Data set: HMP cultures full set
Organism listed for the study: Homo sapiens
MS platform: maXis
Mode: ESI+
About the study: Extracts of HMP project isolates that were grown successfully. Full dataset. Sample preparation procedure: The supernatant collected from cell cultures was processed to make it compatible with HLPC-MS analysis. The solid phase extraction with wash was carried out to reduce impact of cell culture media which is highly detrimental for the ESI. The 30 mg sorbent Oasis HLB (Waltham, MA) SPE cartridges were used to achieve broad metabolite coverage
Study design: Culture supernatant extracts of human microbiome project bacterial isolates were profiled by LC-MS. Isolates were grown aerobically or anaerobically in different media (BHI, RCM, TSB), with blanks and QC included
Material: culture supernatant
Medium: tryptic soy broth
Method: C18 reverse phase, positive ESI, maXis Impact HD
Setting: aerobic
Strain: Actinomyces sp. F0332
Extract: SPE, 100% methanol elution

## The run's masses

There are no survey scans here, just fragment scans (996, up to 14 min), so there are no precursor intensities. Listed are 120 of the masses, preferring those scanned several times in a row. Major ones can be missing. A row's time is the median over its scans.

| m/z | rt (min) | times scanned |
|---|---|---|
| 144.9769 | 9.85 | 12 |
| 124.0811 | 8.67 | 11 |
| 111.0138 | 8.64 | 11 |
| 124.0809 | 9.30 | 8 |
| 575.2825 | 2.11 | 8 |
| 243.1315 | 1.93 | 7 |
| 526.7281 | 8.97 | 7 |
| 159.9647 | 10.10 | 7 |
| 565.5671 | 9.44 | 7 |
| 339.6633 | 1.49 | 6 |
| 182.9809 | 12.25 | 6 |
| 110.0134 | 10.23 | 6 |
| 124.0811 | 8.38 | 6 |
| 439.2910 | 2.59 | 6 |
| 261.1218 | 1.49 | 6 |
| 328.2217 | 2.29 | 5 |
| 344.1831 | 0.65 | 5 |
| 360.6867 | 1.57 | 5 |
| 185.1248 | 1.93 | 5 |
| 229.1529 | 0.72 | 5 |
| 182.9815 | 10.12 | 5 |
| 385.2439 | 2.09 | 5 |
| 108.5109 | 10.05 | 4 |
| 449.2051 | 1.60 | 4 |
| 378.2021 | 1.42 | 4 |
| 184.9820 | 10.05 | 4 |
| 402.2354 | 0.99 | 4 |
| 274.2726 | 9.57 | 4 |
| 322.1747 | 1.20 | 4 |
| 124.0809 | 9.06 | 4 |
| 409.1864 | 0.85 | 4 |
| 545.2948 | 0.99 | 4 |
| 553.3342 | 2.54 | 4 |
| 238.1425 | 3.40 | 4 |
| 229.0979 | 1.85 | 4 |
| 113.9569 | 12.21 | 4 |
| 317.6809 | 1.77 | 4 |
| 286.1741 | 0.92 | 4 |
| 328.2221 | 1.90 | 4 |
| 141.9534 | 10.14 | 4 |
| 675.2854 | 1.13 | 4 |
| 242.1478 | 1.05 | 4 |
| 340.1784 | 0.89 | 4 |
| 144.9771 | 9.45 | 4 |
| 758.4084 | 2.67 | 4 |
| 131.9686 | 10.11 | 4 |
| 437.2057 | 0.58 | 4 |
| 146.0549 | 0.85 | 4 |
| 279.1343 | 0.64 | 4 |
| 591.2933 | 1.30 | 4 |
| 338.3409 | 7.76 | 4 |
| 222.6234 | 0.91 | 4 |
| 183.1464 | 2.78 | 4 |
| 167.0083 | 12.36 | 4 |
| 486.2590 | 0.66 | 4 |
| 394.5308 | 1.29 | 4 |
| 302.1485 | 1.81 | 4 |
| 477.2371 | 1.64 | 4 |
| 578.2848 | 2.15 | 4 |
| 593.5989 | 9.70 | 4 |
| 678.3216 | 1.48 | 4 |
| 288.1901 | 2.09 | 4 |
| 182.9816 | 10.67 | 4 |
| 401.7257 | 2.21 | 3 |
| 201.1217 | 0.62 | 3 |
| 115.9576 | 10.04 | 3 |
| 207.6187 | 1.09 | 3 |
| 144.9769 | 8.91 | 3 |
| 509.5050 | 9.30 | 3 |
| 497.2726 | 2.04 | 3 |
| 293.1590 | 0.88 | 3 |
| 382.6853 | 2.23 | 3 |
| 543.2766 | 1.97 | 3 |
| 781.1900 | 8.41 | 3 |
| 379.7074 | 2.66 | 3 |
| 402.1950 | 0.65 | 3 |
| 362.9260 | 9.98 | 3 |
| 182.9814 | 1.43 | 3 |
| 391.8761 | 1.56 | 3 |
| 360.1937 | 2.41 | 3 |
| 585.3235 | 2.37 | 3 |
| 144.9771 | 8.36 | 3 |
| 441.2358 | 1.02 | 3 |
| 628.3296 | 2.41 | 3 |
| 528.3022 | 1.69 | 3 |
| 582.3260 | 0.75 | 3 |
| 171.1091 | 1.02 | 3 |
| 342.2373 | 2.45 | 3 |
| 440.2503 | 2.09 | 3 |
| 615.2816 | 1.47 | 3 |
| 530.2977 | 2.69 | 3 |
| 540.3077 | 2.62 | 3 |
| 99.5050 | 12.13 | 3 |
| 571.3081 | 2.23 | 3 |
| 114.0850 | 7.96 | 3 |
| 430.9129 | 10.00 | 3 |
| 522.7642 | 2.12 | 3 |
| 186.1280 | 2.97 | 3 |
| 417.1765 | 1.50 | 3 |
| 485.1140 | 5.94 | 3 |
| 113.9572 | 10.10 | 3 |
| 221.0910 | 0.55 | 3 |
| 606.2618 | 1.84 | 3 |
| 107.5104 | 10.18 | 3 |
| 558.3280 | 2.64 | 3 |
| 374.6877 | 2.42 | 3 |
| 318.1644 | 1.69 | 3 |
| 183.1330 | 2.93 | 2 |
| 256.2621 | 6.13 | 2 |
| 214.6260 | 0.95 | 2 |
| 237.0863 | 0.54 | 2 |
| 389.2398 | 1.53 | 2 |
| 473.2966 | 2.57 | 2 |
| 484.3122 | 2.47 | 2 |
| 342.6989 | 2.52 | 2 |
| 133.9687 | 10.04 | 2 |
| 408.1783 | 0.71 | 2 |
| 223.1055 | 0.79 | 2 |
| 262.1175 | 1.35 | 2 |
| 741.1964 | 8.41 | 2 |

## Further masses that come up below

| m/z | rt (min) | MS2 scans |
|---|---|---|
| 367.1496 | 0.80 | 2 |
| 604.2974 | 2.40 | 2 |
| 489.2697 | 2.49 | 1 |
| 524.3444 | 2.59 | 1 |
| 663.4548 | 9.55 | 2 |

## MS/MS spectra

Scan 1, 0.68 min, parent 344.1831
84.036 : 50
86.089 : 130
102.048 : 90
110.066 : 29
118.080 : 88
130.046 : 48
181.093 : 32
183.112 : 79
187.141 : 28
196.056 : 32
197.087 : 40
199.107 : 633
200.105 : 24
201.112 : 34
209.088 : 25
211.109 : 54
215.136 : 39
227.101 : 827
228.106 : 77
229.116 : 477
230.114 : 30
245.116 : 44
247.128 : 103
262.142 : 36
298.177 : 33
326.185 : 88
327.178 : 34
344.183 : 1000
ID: Likely formula C15H25N3O6 ([M+H]+, ion C15H26N3O6+). A better scan would help confirm this.
Annotated peaks:
- m/z 183.112 C9H15N2O2+
- m/z 199.107 C9H15N2O3+
- m/z 227.101 C10H15N2O4+
- m/z 247.128 C10H19N2O5+ (C5H7NO lost)
- m/z 344.183 precursor
Possible structures for C15H25N3O6 [M+H]+ (probability):
- NCCCCC(NC(=O)CCC(=O)O)C(=O)N1CCCC1C(=O)O (in silico) (0.06)
- NCCCCC(NC(=O)C1CCCN1C(=O)CCC(=O)O)C(=O)O (in silico) (0.04)
- none of these (0.90)

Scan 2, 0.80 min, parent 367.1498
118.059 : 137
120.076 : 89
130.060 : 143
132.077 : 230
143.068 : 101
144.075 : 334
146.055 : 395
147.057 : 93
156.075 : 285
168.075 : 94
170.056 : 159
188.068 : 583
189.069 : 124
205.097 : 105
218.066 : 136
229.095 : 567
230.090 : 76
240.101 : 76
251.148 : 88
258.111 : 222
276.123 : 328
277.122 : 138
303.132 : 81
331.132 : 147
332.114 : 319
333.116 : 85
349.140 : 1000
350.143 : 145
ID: [M+H]+ of C17H22N2O7; probably 1-beta-D-Glucopyranosyl-L-tryptophan, NC(Cc1cn(C2OC(CO)C(O)C(O)C2O)c2ccccc12)C(=O)O or a near isomer.
Annotated peaks:
- m/z 170.056 C8H10O4+•
- m/z 205.097 C11H13N2O2+
- m/z 218.066 C8H12NO6+
- m/z 229.095 C10H15NO5+•
- m/z 240.101 C15H14NO2+
- m/z 258.111 C15H16NO3+
- m/z 276.123 C15H18NO4+ (C2H5NO3 lost)
- m/z 303.132 C16H19N2O4+ (CH2O2 + H2O lost)
- m/z 332.114 C17H18NO6+ (H2O + NH3 lost)
- m/z 349.140 C17H21N2O6+ (H2O lost)
Possible structures for C17H22N2O7 [M+H]+ (probability):
- 1-beta-D-Glucopyranosyl-L-tryptophan, NC(Cc1cn(C2OC(CO)C(O)C(O)C2O)c2ccccc12)C(=O)O (0.19)
- Tryptophan 2-C-mannoside, NC(Cc1c(C2OC(CO)C(O)C(O)C2O)[nH]c2ccccc12)C(=O)O (0.11)
- none of these (0.70)

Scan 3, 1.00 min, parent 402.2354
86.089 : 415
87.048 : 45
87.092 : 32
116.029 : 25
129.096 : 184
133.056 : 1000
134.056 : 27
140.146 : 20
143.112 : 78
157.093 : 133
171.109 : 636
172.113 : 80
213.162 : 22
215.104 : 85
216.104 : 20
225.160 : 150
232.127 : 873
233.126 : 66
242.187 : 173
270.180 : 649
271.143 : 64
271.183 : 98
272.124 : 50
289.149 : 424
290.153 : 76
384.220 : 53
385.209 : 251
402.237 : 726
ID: Likely formula C17H31N5O6 ([M+H]+, ion C17H32N5O6+).
Annotated peaks:
- m/z 225.160 C12H21N2O2+
- m/z 232.127 C9H18N3O4+
- m/z 242.187 C12H24N3O2+
- m/z 270.180 C13H24N3O3+
- m/z 271.143 C16H19N2O2+
- m/z 272.124 C11H18N3O5+
- m/z 289.149 C11H21N4O5+
- m/z 385.209 C17H29N4O6+ (NH3 lost)
- m/z 402.237 precursor

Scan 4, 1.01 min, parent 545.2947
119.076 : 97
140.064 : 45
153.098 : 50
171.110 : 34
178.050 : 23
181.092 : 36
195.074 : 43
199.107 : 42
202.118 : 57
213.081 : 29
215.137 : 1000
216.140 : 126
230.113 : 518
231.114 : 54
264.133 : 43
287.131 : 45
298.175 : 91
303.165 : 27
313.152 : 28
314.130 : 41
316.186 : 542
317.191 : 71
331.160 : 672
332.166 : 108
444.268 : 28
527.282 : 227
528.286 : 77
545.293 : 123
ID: Likely formula C23H40N6O9 ([M+H]+, ion C23H41N6O9+).
Annotated peaks:
- m/z 199.107 C9H15N2O3+
- m/z 202.118 C8H16N3O3+
- m/z 230.113 C9H16N3O4+
- m/z 264.133 C13H18N3O3+
- m/z 298.175 C14H24N3O4+
- m/z 314.130 C8H20N5O8+
- m/z 316.186 C14H26N3O5+
- m/z 331.160 C13H23N4O6+
- m/z 527.282 C23H39N6O8+ (H2O lost)
- m/z 545.293 precursor
Possible structures for C23H40N6O9 [M+H]+ (probability):
- CC(C)C(NC(=O)C1CCCN1C(=O)C(NC(=O)C(CCC(N)=O)NC(=O)C(N)C(C)O)C(C)O)C(=O)O (in silico) (0.19)
- none of these (0.81)

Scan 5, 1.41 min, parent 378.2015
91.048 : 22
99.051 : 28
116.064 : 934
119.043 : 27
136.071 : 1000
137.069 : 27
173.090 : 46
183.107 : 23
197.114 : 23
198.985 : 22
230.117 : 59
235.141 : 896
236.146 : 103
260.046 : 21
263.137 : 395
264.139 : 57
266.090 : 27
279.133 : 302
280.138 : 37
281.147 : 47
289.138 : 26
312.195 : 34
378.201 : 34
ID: Likely formula C19H27N3O5 ([M+H]+, ion C19H28N3O5+). Class: Carboxylic acids and derivatives.
Annotated peaks:
- m/z 136.071 C3H10N3O3+
- m/z 173.090 C7H13N2O3+
- m/z 230.117 C14H16NO2+
- m/z 263.137 C14H19N2O3+
- m/z 279.133 C14H19N2O4+ (C5H9NO lost)
- m/z 281.147 C14H21N2O4+ (C5H7NO lost)
- m/z 378.201 precursor
Possible structures for C19H27N3O5 [M+H]+ (probability):
- Tyr-Val-Pro, CC(C)C(NC(=O)C(N)Cc1ccc(O)cc1)C(=O)N1CCCC1C(=O)O (0.14)
- Val-Tyr-Pro, CC(C)C(N)C(=O)NC(Cc1ccc(O)cc1)C(=O)N1CCCC1C(=O)O (0.07)
- none of these (0.79)

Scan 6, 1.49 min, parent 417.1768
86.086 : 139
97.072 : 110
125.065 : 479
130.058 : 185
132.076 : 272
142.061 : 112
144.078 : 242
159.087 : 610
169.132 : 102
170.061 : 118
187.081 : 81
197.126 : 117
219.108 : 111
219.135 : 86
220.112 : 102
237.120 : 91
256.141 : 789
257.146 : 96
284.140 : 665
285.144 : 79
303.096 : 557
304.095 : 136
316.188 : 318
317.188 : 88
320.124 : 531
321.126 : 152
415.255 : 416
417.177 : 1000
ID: [M+H]+ of C20H24N4O6; probably O=C(O)CC(NC(=O)C(Cc1c[nH]c2ccccc12)NC(=O)C1CCCN1)C(=O)O or a near isomer.
Annotated peaks:
- m/z 132.076 C4H10N3O2+
- m/z 142.061 C5H8N3O2+
- m/z 159.087 C5H11N4O2+
- m/z 170.061 C11H8NO+
- m/z 187.081 C6H11N4O3+
- m/z 219.108 C7H15N4O4+
- m/z 219.135 C12H17N3O+•
- m/z 220.112 C16H14N+
- m/z 256.141 C12H20N2O4+•
- m/z 303.096 C15H15N2O5+
- m/z 304.095 C19H14NO3+
- m/z 316.188 C17H24N4O2+•
- m/z 320.124 C15H18N3O5+ (C5H7NO lost)
- m/z 417.177 precursor

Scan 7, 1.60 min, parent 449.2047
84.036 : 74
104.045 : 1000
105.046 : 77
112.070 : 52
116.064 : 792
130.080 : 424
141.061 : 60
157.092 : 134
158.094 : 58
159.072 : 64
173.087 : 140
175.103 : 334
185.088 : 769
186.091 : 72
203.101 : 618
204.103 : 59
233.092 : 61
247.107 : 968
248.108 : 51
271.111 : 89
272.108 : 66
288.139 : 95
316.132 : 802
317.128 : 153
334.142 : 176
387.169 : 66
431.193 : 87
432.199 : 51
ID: [M+H]+ of C18H32N4O7S; a weak lead is CSCCC(NC(=O)C(NC(=O)C(N)C(C)O)C(C)O)C(=O)N1CCCC1C(=O)O or something close to it.
Annotated peaks:
- m/z 203.101 C8H15N2O4+
- m/z 233.092 C12H13N2O3+
- m/z 271.111 C12H19N2O3S+
- m/z 272.108 C16H18NOS+
- m/z 316.132 C13H22N3O4S+
- m/z 334.142 C13H24N3O5S+
- m/z 387.169 C16H27N4O5S+ (C2H6O2 lost)
- m/z 431.193 C18H31N4O6S+ (H2O lost)

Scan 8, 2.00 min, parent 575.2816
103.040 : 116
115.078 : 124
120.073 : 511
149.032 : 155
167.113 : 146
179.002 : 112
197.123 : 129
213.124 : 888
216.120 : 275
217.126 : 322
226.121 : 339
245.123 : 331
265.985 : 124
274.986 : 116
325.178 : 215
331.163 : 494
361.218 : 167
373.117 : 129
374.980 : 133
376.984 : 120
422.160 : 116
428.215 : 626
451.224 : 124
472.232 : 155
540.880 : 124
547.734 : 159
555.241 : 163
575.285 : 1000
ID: Likely formula C27H38N6O8 ([M+H]+, ion C27H39N6O8+). A better scan would help confirm this.
Annotated peaks:
- m/z 103.040 C4H7O3+
- m/z 167.113 C4H15N4O3+
- m/z 197.123 C5H17N4O4+
- m/z 213.124 C10H17N2O3+
- m/z 226.121 C15H16NO+
- m/z 245.123 C9H17N4O4+
- m/z 373.117 C19H19NO7+•
- m/z 422.160 C24H24NO6+
- m/z 575.285 precursor
Possible structures for C27H38N6O8 [M+H]+ (probability):
- NC(=O)CCC(NC(=O)C1CCCN1C(=O)C1CCCN1C(=O)C(N)Cc1ccccc1)C(=O)NC(CO)C(=O)O (0.29)
- none of these (0.71)

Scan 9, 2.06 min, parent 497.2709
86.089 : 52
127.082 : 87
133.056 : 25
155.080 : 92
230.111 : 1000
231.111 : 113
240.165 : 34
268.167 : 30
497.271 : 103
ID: [M+H]+ of C22H36N6O7; a weak lead is CCC(C)C(NC(=O)C1CCCN1C(=O)CN)C(=O)N1CCCC1C(=O)NC(CC(N)=O)C(=O)O or something close to it.
Annotated peaks:
- m/z 231.111 C13H15N2O2+
- m/z 497.271 precursor

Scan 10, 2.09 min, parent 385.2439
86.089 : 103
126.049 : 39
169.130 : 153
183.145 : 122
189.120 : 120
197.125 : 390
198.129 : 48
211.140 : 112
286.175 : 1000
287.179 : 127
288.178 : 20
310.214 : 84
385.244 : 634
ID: Likely formula C18H32N4O5 ([M+H]+, ion C18H33N4O5+). Class: Polypeptides.
Annotated peaks:
- m/z 197.125 C5H17N4O4+
- m/z 211.140 C6H19N4O4+
- m/z 286.175 C13H24N3O4+ (C5H9NO lost)
- m/z 385.244 precursor
Possible structures for C18H32N4O5 [M+H]+ (probability):
- CC(C)CC(NC(=O)C1CCCN1C(=O)C(N)C(C)C)C(=O)NCC(=O)O (in silico) (0.15)
- CCC(C)C(NC(=O)C1CCCN1C(=O)C(N)C(C)C)C(=O)NCC(=O)O (in silico) (0.04)
- none of these (0.81)

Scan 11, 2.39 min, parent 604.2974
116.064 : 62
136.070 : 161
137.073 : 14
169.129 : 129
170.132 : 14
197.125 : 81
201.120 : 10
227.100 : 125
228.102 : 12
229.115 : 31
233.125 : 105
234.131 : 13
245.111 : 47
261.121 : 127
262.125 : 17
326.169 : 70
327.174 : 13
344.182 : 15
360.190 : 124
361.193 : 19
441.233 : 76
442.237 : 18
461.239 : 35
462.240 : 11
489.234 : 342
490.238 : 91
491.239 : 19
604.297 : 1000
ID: [M+H]+ of C29H41N5O9; probably beta-casochemotide-1, CC(C)C(NC(=O)C1CCCN1C(=O)C(N)Cc1ccc(O)cc1)C(=O)NC(CCC(=O)O)C(=O)N1CCCC1C(=O)O or a near isomer.
Annotated peaks:
- m/z 197.125 C5H17N4O4+
- m/z 326.169 C15H24N3O5+
- m/z 360.190 C19H26N3O4+
- m/z 441.233 C20H33N4O7+
- m/z 489.234 C24H33N4O7+
- m/z 604.297 precursor

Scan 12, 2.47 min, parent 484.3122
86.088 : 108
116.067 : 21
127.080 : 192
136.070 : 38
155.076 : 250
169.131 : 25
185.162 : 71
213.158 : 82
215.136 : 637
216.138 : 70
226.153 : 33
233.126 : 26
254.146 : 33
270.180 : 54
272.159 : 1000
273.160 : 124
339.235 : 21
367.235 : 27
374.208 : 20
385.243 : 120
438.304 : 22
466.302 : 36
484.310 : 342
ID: [M+H]+ of C23H41N5O6; a weak lead is CC(C)CC(NC(=O)C(N)C(C)C)C(=O)NCC(=O)N1CCCC1C(=O)NC(C(=O)O)C(C)C or something close to it.
Annotated peaks:
- m/z 270.180 C13H24N3O3+
- m/z 272.159 C12H22N3O4+
- m/z 385.243 C18H33N4O5+ (C5H9NO lost)
- m/z 484.310 precursor
Possible structures for C23H41N5O6 [M+H]+ (probability):
- CC(C)CC(NC(=O)C(N)C(C)C)C(=O)NCC(=O)N1CCCC1C(=O)NC(C(=O)O)C(C)C (0.20)
- none of these (0.80)

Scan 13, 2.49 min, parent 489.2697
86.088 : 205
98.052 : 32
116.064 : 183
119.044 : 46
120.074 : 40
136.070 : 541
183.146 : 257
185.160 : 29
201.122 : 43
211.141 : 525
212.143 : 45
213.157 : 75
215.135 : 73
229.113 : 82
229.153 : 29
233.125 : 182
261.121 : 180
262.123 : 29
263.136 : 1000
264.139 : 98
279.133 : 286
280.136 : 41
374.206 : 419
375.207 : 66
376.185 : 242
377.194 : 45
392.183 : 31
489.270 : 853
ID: [M+H]+ of C25H36N4O6; a weak lead is CC(C)CC(N)C(=O)N1CCCC1C(=O)NC(Cc1ccc(O)cc1)C(=O)N1CCCC1C(=O)O or something close to it. Class: Polypeptides.
Annotated peaks:
- m/z 119.044 C3H7N2O3+
- m/z 201.122 C9H17N2O3+
- m/z 229.113 C5H17N4O6+
- m/z 263.136 C14H19N2O3+
- m/z 279.133 C14H19N2O4+
- m/z 374.206 C20H28N3O4+
- m/z 376.185 C19H26N3O5+
- m/z 489.270 precursor
Possible structures for C25H36N4O6 [M+H]+ (probability):
- CC(C)CC(N)C(=O)N1CCCC1C(=O)NC(Cc1ccc(O)cc1)C(=O)N1CCCC1C(=O)O (0.12)
- none of these (0.88)

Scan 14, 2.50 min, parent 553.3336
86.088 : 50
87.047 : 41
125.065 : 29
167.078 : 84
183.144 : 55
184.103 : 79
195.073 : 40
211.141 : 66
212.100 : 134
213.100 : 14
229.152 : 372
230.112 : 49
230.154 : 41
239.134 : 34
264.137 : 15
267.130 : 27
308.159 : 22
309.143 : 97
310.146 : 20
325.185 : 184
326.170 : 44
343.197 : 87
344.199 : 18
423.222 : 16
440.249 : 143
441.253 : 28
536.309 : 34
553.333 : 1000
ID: Likely formula C26H44N6O7 ([M+H]+, ion C26H45N6O7+).
Annotated peaks:
- m/z 211.141 C6H19N4O4+
- m/z 239.134 C7H19N4O5+
- m/z 267.130 C8H19N4O6+
- m/z 308.159 C15H22N3O4+
- m/z 309.143 C15H21N2O5+
- m/z 325.185 C15H25N4O4+
- m/z 326.170 C15H24N3O5+
- m/z 343.197 C15H27N4O5+
- m/z 423.222 C20H31N4O6+
- m/z 440.249 C20H34N5O6+
- m/z 536.309 C26H42N5O7+ (NH3 lost)
- m/z 553.333 precursor

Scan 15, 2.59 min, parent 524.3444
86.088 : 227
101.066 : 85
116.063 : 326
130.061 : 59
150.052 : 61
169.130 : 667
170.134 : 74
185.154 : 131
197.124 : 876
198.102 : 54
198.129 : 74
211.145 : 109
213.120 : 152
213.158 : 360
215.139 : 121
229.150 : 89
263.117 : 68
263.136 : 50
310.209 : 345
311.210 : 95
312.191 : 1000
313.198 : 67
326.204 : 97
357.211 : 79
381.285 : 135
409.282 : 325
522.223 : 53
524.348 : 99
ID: [M+H]+ of C26H45N5O6; a weak lead is CC(C)CC(NC(=O)C(N)C(C)C)C(=O)N1CCCC1C(=O)NC(C(=O)N1CCCC1C(=O)O)C(C)C or something close to it.
Annotated peaks:
- m/z 116.063 C9H8+•
- m/z 130.061 C4H8N3O2+
- m/z 185.154 C11H21O2+
- m/z 197.124 C5H17N4O4+
- m/z 198.102 C12H12N3+
- m/z 211.145 C11H19N2O2+
- m/z 213.120 C5H17N4O5+
- m/z 215.139 C10H19N2O3+
- m/z 263.117 C17H15N2O+
- m/z 312.191 C15H26N3O4+
- m/z 326.204 C11H28N5O6+
- m/z 357.211 C16H29N4O5+
- m/z 381.285 C20H37N4O3+
- m/z 524.348 precursor
Possible structures for C26H45N5O6 [M+H]+ (probability):
- CC(C)CC(NC(=O)C(N)C(C)C)C(=O)N1CCCC1C(=O)NC(C(=O)N1CCCC1C(=O)O)C(C)C (0.17)
- CCC(C)C(NC(=O)C(N)C(C)C)C(=O)N1CCCC1C(=O)NC(C(=O)N1CCCC1C(=O)O)C(C)C (in silico) (0.05)
- CCC(C)C(N)C(=O)NC(C(=O)N1CCCC1C(=O)NC(C(=O)N1CCCC1C(=O)O)C(C)C)C(C)C (in silico) (0.04)
- none of these (0.74)

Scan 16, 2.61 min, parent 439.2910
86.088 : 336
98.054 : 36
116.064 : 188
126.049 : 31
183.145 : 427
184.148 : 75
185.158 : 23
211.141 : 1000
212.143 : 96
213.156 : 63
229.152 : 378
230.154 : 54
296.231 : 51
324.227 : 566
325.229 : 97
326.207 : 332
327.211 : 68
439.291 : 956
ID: Likely formula C22H38N4O5 ([M+H]+, ion C22H39N4O5+). A better scan would help confirm this.
Annotated peaks:
- m/z 211.141 C6H19N4O4+
- m/z 296.231 C16H30N3O2+
- m/z 324.227 C17H30N3O3+
- m/z 326.207 C16H28N3O4+
- m/z 439.291 precursor
Possible structures for C22H38N4O5 [M+H]+ (probability):
- CCC(C)C(N)C(=O)N1CCCC1C(=O)NC(CC(C)C)C(=O)N1CCCC1C(=O)O (in silico) (0.06)
- CC(C)CC(N)C(=O)N1CCCC1C(=O)NC(CC(C)C)C(=O)N1CCCC1C(=O)O (in silico) (0.06)
- CCC(C)C(NC(=O)C1CCCN1C(=O)C(N)CC(C)C)C(=O)N1CCCC1C(=O)O (in silico) (0.04)
- none of these (0.84)

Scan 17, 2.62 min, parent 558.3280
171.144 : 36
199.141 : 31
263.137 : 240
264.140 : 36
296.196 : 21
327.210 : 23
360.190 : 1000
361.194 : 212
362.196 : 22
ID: [M+H]+ of C29H43N5O6; probably CC(C)C(N)C(=O)NC(C(=O)N1CCCC1C(=O)N1CCCC1C(=O)NC(Cc1ccccc1)C(=O)O)C(C)C or a near isomer.
Annotated peaks:
- m/z 360.190 C19H26N3O4+

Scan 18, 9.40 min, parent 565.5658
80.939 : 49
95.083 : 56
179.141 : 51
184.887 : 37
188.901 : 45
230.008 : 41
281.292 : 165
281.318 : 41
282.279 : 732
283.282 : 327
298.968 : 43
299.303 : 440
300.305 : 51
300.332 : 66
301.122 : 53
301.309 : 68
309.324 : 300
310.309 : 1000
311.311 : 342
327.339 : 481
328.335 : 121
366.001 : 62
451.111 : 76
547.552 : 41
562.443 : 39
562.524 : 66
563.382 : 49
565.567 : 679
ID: [M+H]+ of C36H72N2O2; probably N-[2-(hexadecanoylamino)ethyl]octadecanamide, CCCCCCCCCCCCCCCCCC(=O)NCCNC(=O)CCCCCCCCCCCCCCC or a near isomer. A better scan would help confirm this.
Annotated peaks:
- m/z 281.318 C20H41+
- m/z 282.279 C18H36NO+
- m/z 299.303 C18H39N2O+
- m/z 301.309 C19H41O2+
- m/z 309.324 C20H41N2+
- m/z 310.309 C20H40NO+
- m/z 547.552 C36H71N2O+ (H2O lost)
- m/z 565.567 precursor

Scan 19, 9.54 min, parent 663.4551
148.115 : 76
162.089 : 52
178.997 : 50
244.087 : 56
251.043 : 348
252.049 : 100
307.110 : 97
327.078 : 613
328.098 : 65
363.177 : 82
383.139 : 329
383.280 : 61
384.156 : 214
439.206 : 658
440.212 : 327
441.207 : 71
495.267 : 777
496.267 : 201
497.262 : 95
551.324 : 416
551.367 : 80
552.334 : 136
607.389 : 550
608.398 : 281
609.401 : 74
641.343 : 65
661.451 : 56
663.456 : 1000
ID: Likely Tris(2,4-di-tert-butylphenyl)phosphate, CC(C)(C)c1ccc(OP(=O)(Oc2ccc(C(C)(C)C)cc2C(C)(C)C)Oc2ccc(C(C)(C)C)cc2C(C)(C)C)c(C(C)(C)C)c1 (C42H63O4P, [M+H]+).
Annotated peaks:
- m/z 383.139 C22H24O4P+
- m/z 495.267 C30H40O4P+
- m/z 551.324 C34H48O4P+
- m/z 551.367 C35H52O3P+
- m/z 552.334 C34H49O4P+•
- m/z 607.389 C38H56O4P+ (C4H8 lost)
- m/z 608.398 C38H57O4P+•
Possible structures for C42H63O4P [M+H]+ (probability):
- Tris(2,4-di-tert-butylphenyl)phosphate, CC(C)(C)c1ccc(OP(=O)(Oc2ccc(C(C)(C)C)cc2C(C)(C)C)Oc2ccc(C(C)(C)C)cc2C(C)(C)C)c(C(C)(C)C)c1 (0.71)
- none of these (0.29)

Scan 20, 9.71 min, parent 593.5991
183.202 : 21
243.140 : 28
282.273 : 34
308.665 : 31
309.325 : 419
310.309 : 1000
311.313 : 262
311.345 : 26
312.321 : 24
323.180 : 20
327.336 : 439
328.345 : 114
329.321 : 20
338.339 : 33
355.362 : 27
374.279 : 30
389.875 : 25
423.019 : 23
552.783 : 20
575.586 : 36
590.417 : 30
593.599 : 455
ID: [M+H]+ of C38H76N2O2; probably CCCCCCCCCCCCCCCCCC(=O)NCCNC(=O)CCCCCCCCCCCCCCCCC or a near isomer.
Annotated peaks:
- m/z 309.325 C20H41N2+
- m/z 310.309 C20H40NO+
- m/z 327.336 C20H43N2O+
- m/z 593.599 precursor

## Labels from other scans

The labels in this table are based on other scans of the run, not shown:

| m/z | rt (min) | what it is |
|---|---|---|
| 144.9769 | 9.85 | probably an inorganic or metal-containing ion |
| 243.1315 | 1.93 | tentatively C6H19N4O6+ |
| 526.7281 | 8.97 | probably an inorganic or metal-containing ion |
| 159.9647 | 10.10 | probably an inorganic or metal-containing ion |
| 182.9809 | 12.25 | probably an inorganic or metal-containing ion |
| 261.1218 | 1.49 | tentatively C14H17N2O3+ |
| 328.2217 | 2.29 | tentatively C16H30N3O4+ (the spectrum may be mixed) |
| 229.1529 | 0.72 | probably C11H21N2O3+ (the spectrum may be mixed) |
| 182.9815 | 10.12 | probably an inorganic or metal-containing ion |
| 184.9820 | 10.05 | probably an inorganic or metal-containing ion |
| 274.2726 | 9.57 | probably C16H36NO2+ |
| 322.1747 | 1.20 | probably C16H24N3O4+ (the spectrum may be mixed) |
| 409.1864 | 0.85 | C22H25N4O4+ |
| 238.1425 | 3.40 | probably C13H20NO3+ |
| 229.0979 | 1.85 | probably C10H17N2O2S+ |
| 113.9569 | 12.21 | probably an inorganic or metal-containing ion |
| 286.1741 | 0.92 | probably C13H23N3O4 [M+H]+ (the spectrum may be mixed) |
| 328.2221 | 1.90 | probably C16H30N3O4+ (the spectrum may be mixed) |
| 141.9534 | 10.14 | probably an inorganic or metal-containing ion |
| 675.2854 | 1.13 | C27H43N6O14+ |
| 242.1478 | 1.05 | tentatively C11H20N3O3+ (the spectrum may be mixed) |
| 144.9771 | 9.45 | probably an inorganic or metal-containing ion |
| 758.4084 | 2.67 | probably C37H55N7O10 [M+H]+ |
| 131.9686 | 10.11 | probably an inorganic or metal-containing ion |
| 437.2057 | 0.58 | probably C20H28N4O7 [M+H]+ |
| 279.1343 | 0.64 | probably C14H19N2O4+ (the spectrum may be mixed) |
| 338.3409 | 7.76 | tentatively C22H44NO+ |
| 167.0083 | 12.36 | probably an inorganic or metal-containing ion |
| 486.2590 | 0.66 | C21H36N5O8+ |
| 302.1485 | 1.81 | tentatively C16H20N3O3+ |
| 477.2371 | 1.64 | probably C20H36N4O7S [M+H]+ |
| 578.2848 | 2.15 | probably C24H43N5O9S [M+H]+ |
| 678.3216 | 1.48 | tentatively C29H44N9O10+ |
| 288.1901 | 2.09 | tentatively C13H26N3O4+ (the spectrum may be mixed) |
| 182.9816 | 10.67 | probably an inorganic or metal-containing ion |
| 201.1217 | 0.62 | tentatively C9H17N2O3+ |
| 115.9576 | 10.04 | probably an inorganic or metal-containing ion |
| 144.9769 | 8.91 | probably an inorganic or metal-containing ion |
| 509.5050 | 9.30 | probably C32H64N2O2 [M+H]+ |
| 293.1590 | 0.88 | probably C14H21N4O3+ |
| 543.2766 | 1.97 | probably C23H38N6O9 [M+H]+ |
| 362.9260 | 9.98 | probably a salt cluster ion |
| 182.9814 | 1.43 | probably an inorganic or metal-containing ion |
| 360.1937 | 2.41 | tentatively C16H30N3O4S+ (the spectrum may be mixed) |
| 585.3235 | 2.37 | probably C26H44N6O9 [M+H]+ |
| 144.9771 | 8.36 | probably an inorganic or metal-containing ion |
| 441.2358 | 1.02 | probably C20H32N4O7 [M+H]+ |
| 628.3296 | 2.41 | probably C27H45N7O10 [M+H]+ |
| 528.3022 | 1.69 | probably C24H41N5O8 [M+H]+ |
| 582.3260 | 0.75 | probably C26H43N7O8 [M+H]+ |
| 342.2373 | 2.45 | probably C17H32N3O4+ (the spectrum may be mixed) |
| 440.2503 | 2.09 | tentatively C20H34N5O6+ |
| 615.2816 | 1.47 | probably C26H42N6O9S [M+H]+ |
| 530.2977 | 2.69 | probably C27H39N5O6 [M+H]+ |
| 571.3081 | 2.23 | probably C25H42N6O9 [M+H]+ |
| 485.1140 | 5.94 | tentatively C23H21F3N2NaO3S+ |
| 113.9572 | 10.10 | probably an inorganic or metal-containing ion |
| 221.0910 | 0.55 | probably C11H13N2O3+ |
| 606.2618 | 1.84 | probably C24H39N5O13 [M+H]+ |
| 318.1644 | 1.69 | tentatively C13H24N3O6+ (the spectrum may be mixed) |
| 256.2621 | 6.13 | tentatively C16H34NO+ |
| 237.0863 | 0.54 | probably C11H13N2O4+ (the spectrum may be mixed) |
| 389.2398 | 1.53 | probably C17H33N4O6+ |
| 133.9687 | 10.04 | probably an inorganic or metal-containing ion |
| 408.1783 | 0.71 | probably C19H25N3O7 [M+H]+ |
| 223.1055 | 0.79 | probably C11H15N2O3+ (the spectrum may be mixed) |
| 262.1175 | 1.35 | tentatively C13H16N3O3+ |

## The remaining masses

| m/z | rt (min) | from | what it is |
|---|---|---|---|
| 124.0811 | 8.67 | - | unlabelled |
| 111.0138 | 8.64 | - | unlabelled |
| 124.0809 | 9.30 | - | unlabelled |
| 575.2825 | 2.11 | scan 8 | probably C27H38N6O8 [M+H]+ |
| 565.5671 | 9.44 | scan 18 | likely N-[2-(hexadecanoylamino)ethyl]octadecanamide or an isomer, C36H72N2O2 [M+H]+, usually a lab contaminant |
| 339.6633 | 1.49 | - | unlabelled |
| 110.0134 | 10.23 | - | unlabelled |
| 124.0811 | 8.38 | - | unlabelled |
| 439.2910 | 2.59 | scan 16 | probably C22H38N4O5 [M+H]+ |
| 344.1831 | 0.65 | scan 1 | probably C15H25N3O6 [M+H]+ |
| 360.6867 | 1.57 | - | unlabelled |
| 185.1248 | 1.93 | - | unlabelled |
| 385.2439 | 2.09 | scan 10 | probably C18H32N4O5 [M+H]+ |
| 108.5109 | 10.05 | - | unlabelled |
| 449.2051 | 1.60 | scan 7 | tentatively CSCCC(NC(=O)C(NC(=O)C(N)C(C)O)C(C)O)C(=O)N1CCCC1C(=O)O or an isomer, C18H32N4O7S [M+H]+ |
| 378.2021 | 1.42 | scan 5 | probably C19H27N3O5 [M+H]+ |
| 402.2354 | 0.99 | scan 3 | probably C17H31N5O6 [M+H]+ |
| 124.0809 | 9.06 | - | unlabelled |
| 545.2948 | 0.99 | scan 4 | probably C23H40N6O9 [M+H]+ |
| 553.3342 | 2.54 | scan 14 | probably C26H44N6O7 [M+H]+ |
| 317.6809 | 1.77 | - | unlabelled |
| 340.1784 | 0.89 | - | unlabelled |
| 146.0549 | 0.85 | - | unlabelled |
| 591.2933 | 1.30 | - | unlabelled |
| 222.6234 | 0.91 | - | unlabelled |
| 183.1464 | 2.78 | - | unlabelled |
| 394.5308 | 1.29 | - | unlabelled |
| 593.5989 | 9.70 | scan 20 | likely CCCCCCCCCCCCCCCCCC(=O)NCCNC(=O)CCCCCCCCCCCCCCCCC or an isomer, C38H76N2O2 [M+H]+, usually a lab contaminant |
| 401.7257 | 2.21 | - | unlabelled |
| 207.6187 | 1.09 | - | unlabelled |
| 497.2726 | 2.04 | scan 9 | tentatively CCC(C)C(NC(=O)C1CCCN1C(=O)CN)C(=O)N1CCCC1C(=O)NC(CC(N)=O)C(=O)O or an isomer, C22H36N6O7 [M+H]+ |
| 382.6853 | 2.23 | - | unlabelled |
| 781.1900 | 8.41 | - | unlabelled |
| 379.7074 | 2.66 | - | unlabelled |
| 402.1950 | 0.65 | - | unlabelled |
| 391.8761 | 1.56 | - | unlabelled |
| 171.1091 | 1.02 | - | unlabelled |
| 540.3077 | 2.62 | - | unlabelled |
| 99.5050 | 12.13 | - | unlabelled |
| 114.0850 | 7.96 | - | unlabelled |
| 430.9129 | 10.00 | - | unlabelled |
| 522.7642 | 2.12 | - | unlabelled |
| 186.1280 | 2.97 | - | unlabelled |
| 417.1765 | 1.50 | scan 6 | likely O=C(O)CC(NC(=O)C(Cc1c[nH]c2ccccc12)NC(=O)C1CCCN1)C(=O)O or an isomer, C20H24N4O6 [M+H]+ |
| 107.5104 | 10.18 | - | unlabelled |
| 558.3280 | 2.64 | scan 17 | likely CC(C)C(N)C(=O)NC(C(=O)N1CCCC1C(=O)N1CCCC1C(=O)NC(Cc1ccccc1)C(=O)O)C(C)C or an isomer, C29H43N5O6 [M+H]+ |
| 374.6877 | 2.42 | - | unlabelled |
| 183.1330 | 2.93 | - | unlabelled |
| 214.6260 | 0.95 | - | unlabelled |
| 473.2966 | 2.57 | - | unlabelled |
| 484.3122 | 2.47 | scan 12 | tentatively CC(C)CC(NC(=O)C(N)C(C)C)C(=O)NCC(=O)N1CCCC1C(=O)NC(C(=O)O)C(C)C or an isomer, C23H41N5O6 [M+H]+ |
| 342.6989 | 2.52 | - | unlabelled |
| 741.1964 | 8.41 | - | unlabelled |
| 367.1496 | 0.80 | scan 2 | likely 1-beta-D-Glucopyranosyl-L-tryptophan or an isomer, C17H22N2O7 [M+H]+ |
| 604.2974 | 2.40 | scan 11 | likely beta-casochemotide-1 or an isomer, C29H41N5O9 [M+H]+ |
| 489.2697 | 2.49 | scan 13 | tentatively CC(C)CC(N)C(=O)N1CCCC1C(=O)NC(Cc1ccc(O)cc1)C(=O)N1CCCC1C(=O)O or an isomer, C25H36N4O6 [M+H]+ |
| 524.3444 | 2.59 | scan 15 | tentatively CC(C)CC(NC(=O)C(N)C(C)C)C(=O)N1CCCC1C(=O)NC(C(=O)N1CCCC1C(=O)O)C(C)C or an isomer, C26H45N5O6 [M+H]+ |
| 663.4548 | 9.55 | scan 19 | likely Tris(2,4-di-tert-butylphenyl)phosphate, C42H63O4P [M+H]+, usually a lab contaminant |

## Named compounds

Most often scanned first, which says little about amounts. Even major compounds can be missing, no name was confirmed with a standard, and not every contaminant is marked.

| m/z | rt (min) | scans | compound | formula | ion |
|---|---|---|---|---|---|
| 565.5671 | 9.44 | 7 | likely N-[2-(hexadecanoylamino)ethyl]octadecanamide or an isomer, usually a lab contaminant | C36H72N2O2 | [M+H]+ |
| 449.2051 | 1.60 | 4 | tentatively CSCCC(NC(=O)C(NC(=O)C(N)C(C)O)C(C)O)C(=O)N1CCCC1C(=O)O or an isomer | C18H32N4O7S | [M+H]+ |
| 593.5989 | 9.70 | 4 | likely CCCCCCCCCCCCCCCCCC(=O)NCCNC(=O)CCCCCCCCCCCCCCCCC or an isomer, usually a lab contaminant | C38H76N2O2 | [M+H]+ |
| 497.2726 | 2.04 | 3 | tentatively CCC(C)C(NC(=O)C1CCCN1C(=O)CN)C(=O)N1CCCC1C(=O)NC(CC(N)=O)C(=O)O or an isomer | C22H36N6O7 | [M+H]+ |
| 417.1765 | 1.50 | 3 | likely O=C(O)CC(NC(=O)C(Cc1c[nH]c2ccccc12)NC(=O)C1CCCN1)C(=O)O or an isomer | C20H24N4O6 | [M+H]+ |
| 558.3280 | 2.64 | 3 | likely CC(C)C(N)C(=O)NC(C(=O)N1CCCC1C(=O)N1CCCC1C(=O)NC(Cc1ccccc1)C(=O)O)C(C)C or an isomer | C29H43N5O6 | [M+H]+ |
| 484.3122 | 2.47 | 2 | tentatively CC(C)CC(NC(=O)C(N)C(C)C)C(=O)NCC(=O)N1CCCC1C(=O)NC(C(=O)O)C(C)C or an isomer | C23H41N5O6 | [M+H]+ |
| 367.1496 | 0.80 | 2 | likely 1-beta-D-Glucopyranosyl-L-tryptophan or an isomer | C17H22N2O7 | [M+H]+ |
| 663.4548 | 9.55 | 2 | likely Tris(2,4-di-tert-butylphenyl)phosphate, usually a lab contaminant | C42H63O4P | [M+H]+ |
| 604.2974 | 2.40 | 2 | likely beta-casochemotide-1 or an isomer | C29H41N5O9 | [M+H]+ |
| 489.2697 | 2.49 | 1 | tentatively CC(C)CC(N)C(=O)N1CCCC1C(=O)NC(Cc1ccc(O)cc1)C(=O)N1CCCC1C(=O)O or an isomer | C25H36N4O6 | [M+H]+ |
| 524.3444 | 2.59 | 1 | tentatively CC(C)CC(NC(=O)C(N)C(C)C)C(=O)N1CCCC1C(=O)NC(C(=O)N1CCCC1C(=O)O)C(C)C or an isomer | C26H45N5O6 | [M+H]+ |